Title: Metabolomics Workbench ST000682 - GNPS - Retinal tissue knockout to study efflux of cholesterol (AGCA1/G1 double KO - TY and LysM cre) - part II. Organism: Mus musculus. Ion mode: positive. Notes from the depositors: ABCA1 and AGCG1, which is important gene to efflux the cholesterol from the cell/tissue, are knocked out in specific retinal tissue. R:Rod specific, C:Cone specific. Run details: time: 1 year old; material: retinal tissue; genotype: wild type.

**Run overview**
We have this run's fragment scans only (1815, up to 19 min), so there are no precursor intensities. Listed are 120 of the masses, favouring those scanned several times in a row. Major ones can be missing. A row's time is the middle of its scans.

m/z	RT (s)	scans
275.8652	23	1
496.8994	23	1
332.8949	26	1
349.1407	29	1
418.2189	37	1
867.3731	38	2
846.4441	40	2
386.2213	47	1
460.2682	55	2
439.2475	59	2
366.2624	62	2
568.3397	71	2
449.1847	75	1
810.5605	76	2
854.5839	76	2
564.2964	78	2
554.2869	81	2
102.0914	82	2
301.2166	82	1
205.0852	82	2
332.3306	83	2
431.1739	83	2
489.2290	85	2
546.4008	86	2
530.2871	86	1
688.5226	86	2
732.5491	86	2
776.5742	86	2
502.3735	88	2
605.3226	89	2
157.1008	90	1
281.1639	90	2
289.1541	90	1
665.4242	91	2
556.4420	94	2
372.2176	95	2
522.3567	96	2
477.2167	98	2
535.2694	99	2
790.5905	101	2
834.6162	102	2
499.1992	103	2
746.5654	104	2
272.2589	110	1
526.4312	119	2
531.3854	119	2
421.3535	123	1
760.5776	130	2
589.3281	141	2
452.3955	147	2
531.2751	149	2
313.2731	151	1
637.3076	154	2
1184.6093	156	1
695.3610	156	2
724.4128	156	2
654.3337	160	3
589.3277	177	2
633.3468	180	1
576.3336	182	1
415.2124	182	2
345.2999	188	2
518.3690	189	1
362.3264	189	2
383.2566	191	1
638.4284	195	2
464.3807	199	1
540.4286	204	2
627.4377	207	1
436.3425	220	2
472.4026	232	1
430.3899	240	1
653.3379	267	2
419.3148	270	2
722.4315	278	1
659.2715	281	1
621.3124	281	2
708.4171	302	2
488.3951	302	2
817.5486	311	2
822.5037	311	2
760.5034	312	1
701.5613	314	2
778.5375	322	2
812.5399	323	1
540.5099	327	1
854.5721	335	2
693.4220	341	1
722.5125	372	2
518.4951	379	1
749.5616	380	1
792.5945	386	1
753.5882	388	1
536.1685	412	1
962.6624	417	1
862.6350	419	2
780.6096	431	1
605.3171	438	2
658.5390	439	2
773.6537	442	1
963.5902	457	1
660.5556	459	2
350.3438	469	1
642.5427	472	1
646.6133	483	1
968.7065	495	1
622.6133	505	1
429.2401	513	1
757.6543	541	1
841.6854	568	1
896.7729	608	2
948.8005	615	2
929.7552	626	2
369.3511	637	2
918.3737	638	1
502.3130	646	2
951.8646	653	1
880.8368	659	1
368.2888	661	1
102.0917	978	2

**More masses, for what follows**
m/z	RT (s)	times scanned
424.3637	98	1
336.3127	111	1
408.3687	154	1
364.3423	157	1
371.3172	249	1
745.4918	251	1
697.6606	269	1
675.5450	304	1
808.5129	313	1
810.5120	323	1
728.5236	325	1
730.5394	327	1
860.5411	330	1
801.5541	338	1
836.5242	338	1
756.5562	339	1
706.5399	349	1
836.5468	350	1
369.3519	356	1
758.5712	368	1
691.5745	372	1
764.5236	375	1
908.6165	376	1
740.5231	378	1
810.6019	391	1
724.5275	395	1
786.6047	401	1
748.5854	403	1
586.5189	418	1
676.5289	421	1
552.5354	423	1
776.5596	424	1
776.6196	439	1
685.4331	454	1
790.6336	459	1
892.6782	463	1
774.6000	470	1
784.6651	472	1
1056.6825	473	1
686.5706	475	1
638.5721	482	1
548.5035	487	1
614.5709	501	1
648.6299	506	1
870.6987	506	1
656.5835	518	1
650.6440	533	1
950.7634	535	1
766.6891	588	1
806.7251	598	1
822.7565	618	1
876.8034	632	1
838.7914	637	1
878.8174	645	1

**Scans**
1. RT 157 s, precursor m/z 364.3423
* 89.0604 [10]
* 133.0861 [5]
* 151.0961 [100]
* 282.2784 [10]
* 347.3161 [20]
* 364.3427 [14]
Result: [M+NH4]+ of C20H42O4; probably 2-[2-(2-tetradecoxyethoxy)ethoxy]ethanol, CCCCCCCCCCCCCCOCCOCCOCCO or a near isomer. Estimated probability 0.71.
Peak assignments:
364.3427 = precursor
347.3161 = C20H43O4+
282.2784 = C18H36NO+
151.0961 = C6H15O4+

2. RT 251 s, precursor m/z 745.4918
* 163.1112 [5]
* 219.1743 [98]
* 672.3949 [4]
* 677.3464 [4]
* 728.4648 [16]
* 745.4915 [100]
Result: Tentatively CC(C)(C)c1cc(Cn2c(=O)n(Cc3cc(C(C)(C)C)c(O)c(C(C)(C)C)c3)c(=O)n(Cc3cc(C(C)(C)C)c(O)c(C(C)(C)C)c3)c2=O)ccc1O (C44H61N3O6, [M+NH4]+). Estimated probability 0.67.
Ranked candidates for C44H61N3O6 [M+NH4]+:
CC(C)(C)c1cc(Cn2c(=O)n(Cc3cc(C(C)(C)C)c(O)c(C(C)(C)C)c3)c(=O)n(Cc3cc(C(C)(C)C)c(O)c(C(C)(C)C)c3)c2=O)ccc1O (0.67)
something else (0.33)
Peak assignments:
745.4915 = precursor
728.4648 = C44H62N3O6+
219.1743 = C15H23O+
163.1112 = C11H15O+

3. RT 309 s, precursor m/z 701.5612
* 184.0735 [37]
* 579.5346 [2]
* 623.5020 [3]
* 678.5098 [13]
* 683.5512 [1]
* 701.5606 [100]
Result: Level 3: SM 34:2;O2 | C39H77N2O6P | [M+H]+.
Peak assignments:
701.5606 = precursor
184.0735 = C5H15NO4P+

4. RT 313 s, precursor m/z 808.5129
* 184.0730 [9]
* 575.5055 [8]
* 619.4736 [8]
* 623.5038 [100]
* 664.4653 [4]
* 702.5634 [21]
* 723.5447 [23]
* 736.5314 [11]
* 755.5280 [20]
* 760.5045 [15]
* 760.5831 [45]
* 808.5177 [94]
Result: [M+H]+ of PS 38:6, C44H74NO10P (rule-based lipid annotation).
Peak assignments:
808.5177 = precursor
575.5055 = C37H67O4+

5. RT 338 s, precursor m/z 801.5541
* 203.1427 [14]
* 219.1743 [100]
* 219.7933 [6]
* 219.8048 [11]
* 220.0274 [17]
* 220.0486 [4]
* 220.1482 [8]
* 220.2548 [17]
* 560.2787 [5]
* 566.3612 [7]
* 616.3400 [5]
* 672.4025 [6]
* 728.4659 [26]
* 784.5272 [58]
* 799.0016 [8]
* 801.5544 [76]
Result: Tentatively Irganox 3114, CC(C)(C)c1cc(Cn2c(=O)n(Cc3cc(C(C)(C)C)c(O)c(C(C)(C)C)c3)c(=O)n(Cc3cc(C(C)(C)C)c(O)c(C(C)(C)C)c3)c2=O)cc(C(C)(C)C)c1O (C48H69N3O6, [M+NH4]+). Estimated probability 0.65. Likely class: Benzene and substituted derivatives.
Ranked candidates for C48H69N3O6 [M+NH4]+:
Irganox 3114, CC(C)(C)c1cc(Cn2c(=O)n(Cc3cc(C(C)(C)C)c(O)c(C(C)(C)C)c3)c(=O)n(Cc3cc(C(C)(C)C)c(O)c(C(C)(C)C)c3)c2=O)cc(C(C)(C)C)c1O (0.65)
something else (0.35)
Peak assignments:
801.5544 = precursor
784.5272 = C48H70N3O6+
728.4659 = C44H62N3O6+
672.4025 = C40H54N3O6+
616.3400 = C36H46N3O6+
560.2787 = C32H38N3O6+
219.1743 = C15H23O+
203.1427 = C14H19O+

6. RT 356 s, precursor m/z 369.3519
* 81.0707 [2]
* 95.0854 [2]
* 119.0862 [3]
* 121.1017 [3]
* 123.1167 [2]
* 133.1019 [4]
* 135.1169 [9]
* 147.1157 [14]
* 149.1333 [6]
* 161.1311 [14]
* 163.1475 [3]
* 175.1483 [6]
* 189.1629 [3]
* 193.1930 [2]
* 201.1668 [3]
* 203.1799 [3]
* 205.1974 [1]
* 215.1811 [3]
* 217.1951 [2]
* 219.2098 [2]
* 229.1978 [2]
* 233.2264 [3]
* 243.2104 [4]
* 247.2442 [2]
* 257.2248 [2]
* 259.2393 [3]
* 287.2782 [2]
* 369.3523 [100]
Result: [M+H-H2O]+ of C27H46O; a weak lead is Cholesterol, CC(C)CCCC(C)C1CCC2C3CC=C4CC(O)CCC4(C)C3CCC12C or something close to it. Estimated probability 0.61.
Ranked candidates for C27H46O [M+H-H2O]+:
Cholesterol, CC(C)CCCC(C)C1CCC2C3CC=C4CC(O)CCC4(C)C3CCC12C (0.31)
something else (0.69)
Peak assignments:
369.3523 = precursor
257.2248 = C19H29+
247.2442 = C18H31+
243.2104 = C18H27+
233.2264 = C17H29+
219.2098 = C16H27+
217.1951 = C16H25+
215.1811 = C16H23+
203.1799 = C15H23+
189.1629 = C14H21+
175.1483 = C13H19+
163.1475 = C12H19+
149.1333 = C11H17+
147.1157 = C11H15+
135.1169 = C10H15+
133.1019 = C10H13+
123.1167 = C9H15+
121.1017 = C9H13+
119.0862 = C9H11+
95.0854 = C7H11+
81.0707 = C6H9+

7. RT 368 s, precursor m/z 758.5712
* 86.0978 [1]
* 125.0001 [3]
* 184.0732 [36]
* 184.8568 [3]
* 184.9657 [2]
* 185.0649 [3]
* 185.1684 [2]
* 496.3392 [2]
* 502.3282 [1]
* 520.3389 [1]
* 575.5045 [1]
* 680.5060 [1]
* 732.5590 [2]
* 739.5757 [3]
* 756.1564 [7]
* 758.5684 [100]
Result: [M+H]+ of PC 34:2, C42H80NO8P (rule-based lipid annotation).
Peak assignments:
758.5684 = precursor
732.5590 = C40H79NO8P+
496.3392 = C24H51NO7P+
184.0732 = C5H15NO4P+
125.0001 = C2H6O4P+

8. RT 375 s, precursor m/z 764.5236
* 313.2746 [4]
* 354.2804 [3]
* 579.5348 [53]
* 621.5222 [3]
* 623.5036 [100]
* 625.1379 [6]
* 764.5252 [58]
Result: Level 3: PE 38:6 | C43H74NO8P | [M+H]+.
Peak assignments:
764.5252 = precursor
623.5036 = C41H67O4+
579.5348 = C37H71O4+
313.2746 = C19H37O3+

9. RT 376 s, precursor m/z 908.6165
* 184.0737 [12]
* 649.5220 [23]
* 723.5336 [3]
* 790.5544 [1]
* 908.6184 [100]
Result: phosphatidylcholine; PC 46:11; C54H86NO8P; [M+H]+.
Peak assignments:
908.6184 = precursor
790.5544 = C49H77NO5P+
184.0737 = C5H15NO4P+

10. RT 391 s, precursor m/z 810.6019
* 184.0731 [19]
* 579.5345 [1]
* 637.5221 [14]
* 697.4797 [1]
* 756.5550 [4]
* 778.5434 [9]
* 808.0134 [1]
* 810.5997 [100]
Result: Lipid: PC 38:4 (C46H84NO8P, [M+H]+).
Peak assignments:
810.5997 = precursor
756.5550 = C42H79NO8P+
184.0731 = C5H15NO4P+

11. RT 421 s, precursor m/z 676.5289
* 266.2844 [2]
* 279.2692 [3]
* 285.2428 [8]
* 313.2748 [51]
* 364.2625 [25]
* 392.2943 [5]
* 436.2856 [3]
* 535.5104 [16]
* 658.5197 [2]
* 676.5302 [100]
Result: Level 3: C37H74NO7P | [M+H]+ | PE O-32:1 or isomer.
Peak assignments:
676.5302 = precursor
392.2943 = C20H43NO4P+
313.2748 = C19H37O3+
285.2428 = C17H33O3+
266.2844 = C18H36N+

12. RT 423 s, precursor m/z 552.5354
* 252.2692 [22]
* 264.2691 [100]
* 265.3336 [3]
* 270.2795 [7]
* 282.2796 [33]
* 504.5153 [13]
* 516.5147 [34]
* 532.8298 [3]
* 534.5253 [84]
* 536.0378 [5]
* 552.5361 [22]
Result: Level 3: Cer 18:1;O2/17:0 | C35H69NO3 | [M+H]+.
Peak assignments:
552.5361 = precursor
534.5253 = C35H68NO2+
516.5147 = C35H66NO+
504.5153 = C34H66NO+
282.2796 = C18H36NO+
270.2795 = C17H36NO+
264.2691 = C18H34N+
252.2692 = C17H34N+

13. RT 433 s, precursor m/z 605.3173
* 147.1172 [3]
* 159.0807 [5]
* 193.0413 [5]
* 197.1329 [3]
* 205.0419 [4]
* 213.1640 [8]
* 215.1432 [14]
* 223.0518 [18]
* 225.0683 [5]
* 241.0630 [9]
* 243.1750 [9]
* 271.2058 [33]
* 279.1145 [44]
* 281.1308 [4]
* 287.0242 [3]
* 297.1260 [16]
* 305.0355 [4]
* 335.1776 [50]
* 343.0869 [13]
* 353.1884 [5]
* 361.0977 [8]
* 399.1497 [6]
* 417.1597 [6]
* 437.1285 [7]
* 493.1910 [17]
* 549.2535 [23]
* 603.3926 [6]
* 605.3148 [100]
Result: Formula C33H50O6P2, ion [M+H]+. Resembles Bis (2,4-di-tert-butylphenyl) pentaerythritol diphosphite (CC(C)(C)c1ccc(OP2OCC3(CO2)COP(Oc2ccc(C(C)(C)C)cc2C(C)(C)C)OC3)c(C(C)(C)C)c1) but not peak for peak; possibly an isomer.
Peak assignments:
605.3148 = precursor
279.1145 = C15H20O3P+
271.2058 = C19H27O+
243.1750 = C17H23O+
223.0518 = C11H12O3P+
215.1432 = C15H19O+
213.1640 = C16H21+
159.0807 = C11H11O+

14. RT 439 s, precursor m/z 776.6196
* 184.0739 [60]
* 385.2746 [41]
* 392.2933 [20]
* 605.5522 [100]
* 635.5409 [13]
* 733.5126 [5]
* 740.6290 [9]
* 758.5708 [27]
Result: PC 35:0, C43H86NO8P, [M+H]+; phosphatidylcholine by its class-specific fragments. Only the total of carbons and double bonds is known.
Peak assignments:
635.5409 = C36H76O6P+
605.5522 = C39H73O4+
184.0739 = C5H15NO4P+

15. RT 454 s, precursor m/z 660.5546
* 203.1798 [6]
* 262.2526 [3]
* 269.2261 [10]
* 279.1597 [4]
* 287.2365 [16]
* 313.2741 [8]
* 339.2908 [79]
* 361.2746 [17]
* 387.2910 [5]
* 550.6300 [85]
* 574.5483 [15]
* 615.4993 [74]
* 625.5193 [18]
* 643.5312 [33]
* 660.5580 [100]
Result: [M+NH4]+ of DG 18:1_20:4, C41H70O5 (rule-based lipid annotation).
Peak assignments:
660.5580 = precursor
643.5312 = C41H71O5+
625.5193 = C41H69O4+
615.4993 = C39H67O5+
387.2910 = C25H39O3+
361.2746 = C23H37O3+
339.2908 = C21H39O3+
313.2741 = C19H37O3+
287.2365 = C20H31O+
279.1597 = C16H23O4+
269.2261 = C20H29+
203.1798 = C15H23+

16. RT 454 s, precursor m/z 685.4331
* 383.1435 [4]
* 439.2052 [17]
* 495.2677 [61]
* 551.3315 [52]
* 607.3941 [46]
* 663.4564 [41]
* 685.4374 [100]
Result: [M+Na]+ of C42H63O4P. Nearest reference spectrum Tris(2,4-di-tert-butylphenyl)phosphate, CC(C)(C)c1ccc(OP(=O)(Oc2ccc(C(C)(C)C)cc2C(C)(C)C)Oc2ccc(C(C)(C)C)cc2C(C)(C)C)c(C(C)(C)C)c1; the fit is partial, so an isomer is as likely.
Peak assignments:
685.4374 = precursor
607.3941 = C38H56O4P+
551.3315 = C34H48O4P+
439.2052 = C26H32O4P+
383.1435 = C22H24O4P+

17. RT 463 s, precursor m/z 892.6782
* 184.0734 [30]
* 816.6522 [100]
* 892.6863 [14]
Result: Likely the lipid PC 44:5 (C52H94NO8P, [M+H]+). Estimated probability 0.72.
Peak assignments:
892.6863 = precursor
816.6522 = C46H91NO8P+
184.0734 = C5H15NO4P+

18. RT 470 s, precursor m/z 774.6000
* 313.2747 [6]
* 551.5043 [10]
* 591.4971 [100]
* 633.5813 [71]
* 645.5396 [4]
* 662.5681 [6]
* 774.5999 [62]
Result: Lipid: PE 38:1 (C43H84NO8P, [M+H]+).
Peak assignments:
774.5999 = precursor
633.5813 = C41H77O4+
591.4971 = C37H67O5+
551.5043 = C35H67O4+
313.2747 = C19H37O3+

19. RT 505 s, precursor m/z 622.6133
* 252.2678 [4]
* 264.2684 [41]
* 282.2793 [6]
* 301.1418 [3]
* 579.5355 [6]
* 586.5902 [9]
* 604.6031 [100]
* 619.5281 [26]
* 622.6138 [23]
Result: Fragments are those of a ceramide. Mass fits Cer 18:1;O2/22:0, C40H79NO3, as [M+H]+.
Peak assignments:
622.6138 = precursor
604.6031 = C40H78NO2+
586.5902 = C40H76NO+
282.2793 = C18H36NO+
264.2684 = C18H34N+

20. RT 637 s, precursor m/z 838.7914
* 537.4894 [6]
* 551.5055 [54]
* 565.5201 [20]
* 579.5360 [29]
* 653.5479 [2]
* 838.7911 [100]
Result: Lipid: TG 49:0 (C52H100O6, [M+NH4]+).
Peak assignments:
838.7911 = precursor
579.5360 = C37H71O4+
565.5201 = C36H69O4+
551.5055 = C35H67O4+
537.4894 = C34H65O4+

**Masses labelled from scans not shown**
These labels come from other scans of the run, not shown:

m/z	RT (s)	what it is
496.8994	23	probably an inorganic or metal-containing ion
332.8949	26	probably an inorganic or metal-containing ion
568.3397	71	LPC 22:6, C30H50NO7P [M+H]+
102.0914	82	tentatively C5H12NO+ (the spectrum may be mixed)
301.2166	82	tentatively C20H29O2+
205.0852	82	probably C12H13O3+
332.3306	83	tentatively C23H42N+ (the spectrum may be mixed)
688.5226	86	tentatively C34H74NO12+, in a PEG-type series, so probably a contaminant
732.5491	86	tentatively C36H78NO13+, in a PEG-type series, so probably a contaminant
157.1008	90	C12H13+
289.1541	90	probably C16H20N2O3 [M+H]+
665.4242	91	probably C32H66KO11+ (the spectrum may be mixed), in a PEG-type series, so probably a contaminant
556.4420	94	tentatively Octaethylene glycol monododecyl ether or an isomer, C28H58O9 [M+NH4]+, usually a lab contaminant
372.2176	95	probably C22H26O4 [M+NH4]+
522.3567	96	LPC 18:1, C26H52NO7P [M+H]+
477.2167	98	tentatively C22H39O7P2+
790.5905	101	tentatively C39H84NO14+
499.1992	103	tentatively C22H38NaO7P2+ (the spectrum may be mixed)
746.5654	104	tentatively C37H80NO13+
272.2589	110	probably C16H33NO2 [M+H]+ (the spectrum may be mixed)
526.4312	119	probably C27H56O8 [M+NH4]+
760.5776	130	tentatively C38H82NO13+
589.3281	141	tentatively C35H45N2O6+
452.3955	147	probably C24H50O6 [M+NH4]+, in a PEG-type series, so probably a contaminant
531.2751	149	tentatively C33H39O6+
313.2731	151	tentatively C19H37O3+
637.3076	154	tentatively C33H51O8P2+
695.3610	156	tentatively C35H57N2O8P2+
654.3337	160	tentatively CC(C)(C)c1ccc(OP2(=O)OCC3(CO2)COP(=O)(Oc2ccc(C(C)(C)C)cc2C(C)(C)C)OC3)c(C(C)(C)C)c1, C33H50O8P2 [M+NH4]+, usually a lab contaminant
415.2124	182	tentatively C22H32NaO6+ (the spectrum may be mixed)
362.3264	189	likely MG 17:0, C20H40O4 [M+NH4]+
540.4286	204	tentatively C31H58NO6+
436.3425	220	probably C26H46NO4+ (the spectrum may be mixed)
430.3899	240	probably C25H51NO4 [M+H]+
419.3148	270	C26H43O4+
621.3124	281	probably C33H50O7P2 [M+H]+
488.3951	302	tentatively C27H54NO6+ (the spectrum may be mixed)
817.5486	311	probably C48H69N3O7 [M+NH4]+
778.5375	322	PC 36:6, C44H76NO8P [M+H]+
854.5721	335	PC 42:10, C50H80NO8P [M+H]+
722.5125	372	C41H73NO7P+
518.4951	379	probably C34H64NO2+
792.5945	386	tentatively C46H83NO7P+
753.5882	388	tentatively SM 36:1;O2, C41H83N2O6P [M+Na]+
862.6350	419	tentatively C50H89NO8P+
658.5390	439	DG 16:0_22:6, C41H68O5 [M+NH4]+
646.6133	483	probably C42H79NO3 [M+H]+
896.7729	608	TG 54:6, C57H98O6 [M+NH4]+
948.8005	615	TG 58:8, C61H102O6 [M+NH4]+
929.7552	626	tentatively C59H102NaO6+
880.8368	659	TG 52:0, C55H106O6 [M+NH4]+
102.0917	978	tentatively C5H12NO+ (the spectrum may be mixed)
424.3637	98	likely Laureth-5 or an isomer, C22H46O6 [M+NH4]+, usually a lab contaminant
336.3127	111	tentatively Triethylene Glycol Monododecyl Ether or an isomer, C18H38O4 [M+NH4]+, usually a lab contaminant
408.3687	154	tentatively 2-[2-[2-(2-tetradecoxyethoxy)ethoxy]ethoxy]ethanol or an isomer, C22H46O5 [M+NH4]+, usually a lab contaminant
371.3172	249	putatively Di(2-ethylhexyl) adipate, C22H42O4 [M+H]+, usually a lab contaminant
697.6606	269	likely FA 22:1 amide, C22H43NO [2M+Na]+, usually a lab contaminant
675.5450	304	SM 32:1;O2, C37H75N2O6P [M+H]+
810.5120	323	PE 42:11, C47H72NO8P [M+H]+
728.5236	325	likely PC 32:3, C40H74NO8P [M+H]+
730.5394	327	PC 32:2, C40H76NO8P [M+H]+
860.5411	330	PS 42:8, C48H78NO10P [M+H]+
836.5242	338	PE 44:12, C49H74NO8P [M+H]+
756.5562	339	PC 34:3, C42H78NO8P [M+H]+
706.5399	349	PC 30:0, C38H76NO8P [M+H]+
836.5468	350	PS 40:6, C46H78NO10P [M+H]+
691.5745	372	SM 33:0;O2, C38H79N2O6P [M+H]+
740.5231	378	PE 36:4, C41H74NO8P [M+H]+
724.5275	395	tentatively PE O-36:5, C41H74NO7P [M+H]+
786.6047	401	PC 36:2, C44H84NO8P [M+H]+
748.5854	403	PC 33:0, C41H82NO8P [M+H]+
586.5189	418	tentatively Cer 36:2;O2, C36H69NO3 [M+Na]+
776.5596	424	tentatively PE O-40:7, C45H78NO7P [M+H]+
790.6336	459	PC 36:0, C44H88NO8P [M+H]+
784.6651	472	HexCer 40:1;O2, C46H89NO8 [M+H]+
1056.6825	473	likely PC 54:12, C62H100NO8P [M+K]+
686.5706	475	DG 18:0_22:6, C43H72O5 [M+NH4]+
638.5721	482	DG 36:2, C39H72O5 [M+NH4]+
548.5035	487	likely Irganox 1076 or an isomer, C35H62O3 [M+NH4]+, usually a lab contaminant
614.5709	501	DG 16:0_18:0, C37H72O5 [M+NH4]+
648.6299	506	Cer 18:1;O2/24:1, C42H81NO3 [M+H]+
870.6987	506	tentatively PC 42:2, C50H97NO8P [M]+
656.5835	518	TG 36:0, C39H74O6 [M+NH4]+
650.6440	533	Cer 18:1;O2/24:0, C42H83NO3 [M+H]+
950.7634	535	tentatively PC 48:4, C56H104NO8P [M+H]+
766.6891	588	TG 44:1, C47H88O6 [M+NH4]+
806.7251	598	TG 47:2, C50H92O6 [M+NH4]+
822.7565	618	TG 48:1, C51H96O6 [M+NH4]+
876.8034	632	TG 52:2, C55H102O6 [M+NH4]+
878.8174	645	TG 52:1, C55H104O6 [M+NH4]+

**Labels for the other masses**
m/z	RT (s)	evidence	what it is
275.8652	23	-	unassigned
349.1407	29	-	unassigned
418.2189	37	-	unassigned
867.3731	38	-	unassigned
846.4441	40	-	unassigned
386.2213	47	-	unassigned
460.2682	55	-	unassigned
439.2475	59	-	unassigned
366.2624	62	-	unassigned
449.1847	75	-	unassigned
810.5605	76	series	likely a PEG-type polymer or detergent, in a series with steps of C2H4O
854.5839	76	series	likely a PEG-type polymer or detergent, in a series with steps of C2H4O
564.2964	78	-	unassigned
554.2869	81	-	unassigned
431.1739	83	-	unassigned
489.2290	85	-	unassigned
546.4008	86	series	likely a PEG-type polymer or detergent, in a series with steps of C2H4O
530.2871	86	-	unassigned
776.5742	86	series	likely a PEG-type polymer or detergent, in a series with steps of C2H4O
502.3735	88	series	likely a PEG-type polymer or detergent, in a series with steps of C2H4O
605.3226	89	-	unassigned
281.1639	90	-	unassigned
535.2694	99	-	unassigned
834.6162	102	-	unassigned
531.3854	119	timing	probably [M+Na]+ of the molecule that gives 526.4312 (C27H56O8)
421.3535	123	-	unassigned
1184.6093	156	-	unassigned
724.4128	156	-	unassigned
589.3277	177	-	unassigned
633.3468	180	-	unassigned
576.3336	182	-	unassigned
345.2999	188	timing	probably [M+H]+ of the molecule that gives 362.3264 (likely MG 17:0)
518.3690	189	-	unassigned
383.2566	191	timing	probably [M+K]+ of the molecule that gives 362.3264 (likely MG 17:0)
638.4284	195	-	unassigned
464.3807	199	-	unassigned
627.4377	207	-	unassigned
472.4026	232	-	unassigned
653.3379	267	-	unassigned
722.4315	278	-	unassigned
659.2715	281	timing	probably [M+K]+ of the molecule that gives 621.3124 (C33H50O7P2)
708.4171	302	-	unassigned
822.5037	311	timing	probably [M+Na]+ of the molecule that gives 817.5486 (C48H69N3O7)
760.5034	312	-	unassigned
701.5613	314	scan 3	SM 34:2;O2, C39H77N2O6P [M+H]+
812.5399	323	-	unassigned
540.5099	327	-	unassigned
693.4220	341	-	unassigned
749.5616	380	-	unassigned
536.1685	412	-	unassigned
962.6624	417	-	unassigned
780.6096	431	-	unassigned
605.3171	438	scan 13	tentatively Bis (2,4-di-tert-butylphenyl) pentaerythritol diphosphite or an isomer, C33H50O6P2 [M+H]+, usually a lab contaminant
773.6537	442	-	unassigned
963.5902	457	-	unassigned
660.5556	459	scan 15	DG 18:1_20:4, C41H70O5 [M+NH4]+
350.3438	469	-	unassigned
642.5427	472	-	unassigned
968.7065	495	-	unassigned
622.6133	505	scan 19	Cer 18:1;O2/22:0, C40H79NO3 [M+H]+
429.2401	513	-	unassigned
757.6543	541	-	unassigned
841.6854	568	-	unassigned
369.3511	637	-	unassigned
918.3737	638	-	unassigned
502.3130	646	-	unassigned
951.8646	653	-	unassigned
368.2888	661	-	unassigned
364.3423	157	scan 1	likely 2-[2-(2-tetradecoxyethoxy)ethoxy]ethanol or an isomer, C20H42O4 [M+NH4]+, usually a lab contaminant
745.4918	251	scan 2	tentatively CC(C)(C)c1cc(Cn2c(=O)n(Cc3cc(C(C)(C)C)c(O)c(C(C)(C)C)c3)c(=O)n(Cc3cc(C(C)(C)C)c(O)c(C(C)(C)C)c3)c2=O)ccc1O, C44H61N3O6 [M+NH4]+, usually a lab contaminant
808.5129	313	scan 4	PS 38:6, C44H74NO10P [M+H]+
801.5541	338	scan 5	tentatively Irganox 3114, C48H69N3O6 [M+NH4]+, usually a lab contaminant
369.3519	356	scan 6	tentatively Cholesterol or an isomer, C27H46O [M+H-H2O]+
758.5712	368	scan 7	PC 34:2, C42H80NO8P [M+H]+
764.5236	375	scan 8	PE 38:6, C43H74NO8P [M+H]+
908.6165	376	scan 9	PC 46:11, C54H86NO8P [M+H]+
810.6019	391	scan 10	PC 38:4, C46H84NO8P [M+H]+
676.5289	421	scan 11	tentatively PE O-32:1 or an isomer, C37H74NO7P [M+H]+
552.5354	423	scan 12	Cer 18:1;O2/17:0, C35H69NO3 [M+H]+
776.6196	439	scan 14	PC 35:0, C43H86NO8P [M+H]+
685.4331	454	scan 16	tentatively Tris(2,4-di-tert-butylphenyl)phosphate or an isomer, C42H63O4P [M+Na]+, usually a lab contaminant
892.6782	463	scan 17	likely PC 44:5, C52H94NO8P [M+H]+
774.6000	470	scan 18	PE 38:1, C43H84NO8P [M+H]+
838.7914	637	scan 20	TG 49:0, C52H100O6 [M+NH4]+

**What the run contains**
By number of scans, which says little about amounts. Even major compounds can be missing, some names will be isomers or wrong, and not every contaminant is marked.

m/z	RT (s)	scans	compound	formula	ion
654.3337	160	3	tentatively CC(C)(C)c1ccc(OP2(=O)OCC3(CO2)COP(=O)(Oc2ccc(C(C)(C)C)cc2C(C)(C)C)OC3)c(C(C)(C)C)c1, usually a lab contaminant	C33H50O8P2	[M+NH4]+
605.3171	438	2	tentatively Bis (2,4-di-tert-butylphenyl) pentaerythritol diphosphite or an isomer, usually a lab contaminant	C33H50O6P2	[M+H]+
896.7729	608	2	TG 54:6	C57H98O6	[M+NH4]+
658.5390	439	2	DG 16:0_22:6	C41H68O5	[M+NH4]+
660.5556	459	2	DG 18:1_20:4	C41H70O5	[M+NH4]+
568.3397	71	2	LPC 22:6	C30H50NO7P	[M+H]+
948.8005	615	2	TG 58:8	C61H102O6	[M+NH4]+
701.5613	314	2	SM 34:2;O2	C39H77N2O6P	[M+H]+
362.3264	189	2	likely MG 17:0	C20H40O4	[M+NH4]+
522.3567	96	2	LPC 18:1	C26H52NO7P	[M+H]+
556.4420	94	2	tentatively Octaethylene glycol monododecyl ether or an isomer, usually a lab contaminant	C28H58O9	[M+NH4]+
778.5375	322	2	PC 36:6	C44H76NO8P	[M+H]+
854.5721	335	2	PC 42:10	C50H80NO8P	[M+H]+
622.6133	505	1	Cer 18:1;O2/22:0	C40H79NO3	[M+H]+
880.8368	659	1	TG 52:0	C55H106O6	[M+NH4]+
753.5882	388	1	tentatively SM 36:1;O2	C41H83N2O6P	[M+Na]+
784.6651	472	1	HexCer 40:1;O2	C46H89NO8	[M+H]+
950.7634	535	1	tentatively PC 48:4	C56H104NO8P	[M+H]+
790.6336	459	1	PC 36:0	C44H88NO8P	[M+H]+
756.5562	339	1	PC 34:3	C42H78NO8P	[M+H]+
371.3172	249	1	putatively Di(2-ethylhexyl) adipate, usually a lab contaminant	C22H42O4	[M+H]+
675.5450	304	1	SM 32:1;O2	C37H75N2O6P	[M+H]+
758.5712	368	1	PC 34:2	C42H80NO8P	[M+H]+
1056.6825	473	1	likely PC 54:12	C62H100NO8P	[M+K]+
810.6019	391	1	PC 38:4	C46H84NO8P	[M+H]+
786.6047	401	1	PC 36:2	C44H84NO8P	[M+H]+
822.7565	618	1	TG 48:1	C51H96O6	[M+NH4]+
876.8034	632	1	TG 52:2	C55H102O6	[M+NH4]+
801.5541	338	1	tentatively Irganox 3114, usually a lab contaminant	C48H69N3O6	[M+NH4]+
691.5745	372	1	SM 33:0;O2	C38H79N2O6P	[M+H]+
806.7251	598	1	TG 47:2	C50H92O6	[M+NH4]+
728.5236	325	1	likely PC 32:3	C40H74NO8P	[M+H]+
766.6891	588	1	TG 44:1	C47H88O6	[M+NH4]+
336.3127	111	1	tentatively Triethylene Glycol Monododecyl Ether or an isomer, usually a lab contaminant	C18H38O4	[M+NH4]+
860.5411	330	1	PS 42:8	C48H78NO10P	[M+H]+
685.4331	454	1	tentatively Tris(2,4-di-tert-butylphenyl)phosphate or an isomer, usually a lab contaminant	C42H63O4P	[M+Na]+
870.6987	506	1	tentatively PC 42:2	C50H97NO8P	[M]+
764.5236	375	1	PE 38:6	C43H74NO8P	[M+H]+
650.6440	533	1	Cer 18:1;O2/24:0	C42H83NO3	[M+H]+
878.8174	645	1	TG 52:1	C55H104O6	[M+NH4]+
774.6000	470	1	PE 38:1	C43H84NO8P	[M+H]+
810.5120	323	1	PE 42:11	C47H72NO8P	[M+H]+
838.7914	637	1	TG 49:0	C52H100O6	[M+NH4]+
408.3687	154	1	tentatively 2-[2-[2-(2-tetradecoxyethoxy)ethoxy]ethoxy]ethanol or an isomer, usually a lab contaminant	C22H46O5	[M+NH4]+
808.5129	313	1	PS 38:6	C44H74NO10P	[M+H]+
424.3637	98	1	likely Laureth-5 or an isomer, usually a lab contaminant	C22H46O6	[M+NH4]+
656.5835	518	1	TG 36:0	C39H74O6	[M+NH4]+
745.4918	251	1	tentatively CC(C)(C)c1cc(Cn2c(=O)n(Cc3cc(C(C)(C)C)c(O)c(C(C)(C)C)c3)c(=O)n(Cc3cc(C(C)(C)C)c(O)c(C(C)(C)C)c3)c2=O)ccc1O, usually a lab contaminant	C44H61N3O6	[M+NH4]+
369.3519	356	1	tentatively Cholesterol or an isomer	C27H46O	[M+H-H2O]+
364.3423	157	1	likely 2-[2-(2-tetradecoxyethoxy)ethoxy]ethanol or an isomer, usually a lab contaminant	C20H42O4	[M+NH4]+
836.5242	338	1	PE 44:12	C49H74NO8P	[M+H]+
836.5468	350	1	PS 40:6	C46H78NO10P	[M+H]+
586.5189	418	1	tentatively Cer 36:2;O2	C36H69NO3	[M+Na]+
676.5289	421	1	tentatively PE O-32:1 or an isomer	C37H74NO7P	[M+H]+
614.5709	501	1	DG 16:0_18:0	C37H72O5	[M+NH4]+
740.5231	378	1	PE 36:4	C41H74NO8P	[M+H]+
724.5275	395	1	tentatively PE O-36:5	C41H74NO7P	[M+H]+
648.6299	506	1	Cer 18:1;O2/24:1	C42H81NO3	[M+H]+
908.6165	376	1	PC 46:11	C54H86NO8P	[M+H]+
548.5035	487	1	likely Irganox 1076 or an isomer, usually a lab contaminant	C35H62O3	[M+NH4]+
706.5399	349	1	PC 30:0	C38H76NO8P	[M+H]+
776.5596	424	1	tentatively PE O-40:7	C45H78NO7P	[M+H]+
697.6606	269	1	likely FA 22:1 amide, usually a lab contaminant	C22H43NO	[2M+Na]+
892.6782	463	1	likely PC 44:5	C52H94NO8P	[M+H]+
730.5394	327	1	PC 32:2	C40H76NO8P	[M+H]+
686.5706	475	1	DG 18:0_22:6	C43H72O5	[M+NH4]+
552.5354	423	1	Cer 18:1;O2/17:0	C35H69NO3	[M+H]+
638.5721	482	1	DG 36:2	C39H72O5	[M+NH4]+
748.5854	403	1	PC 33:0	C41H82NO8P	[M+H]+
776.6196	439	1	PC 35:0	C43H86NO8P	[M+H]+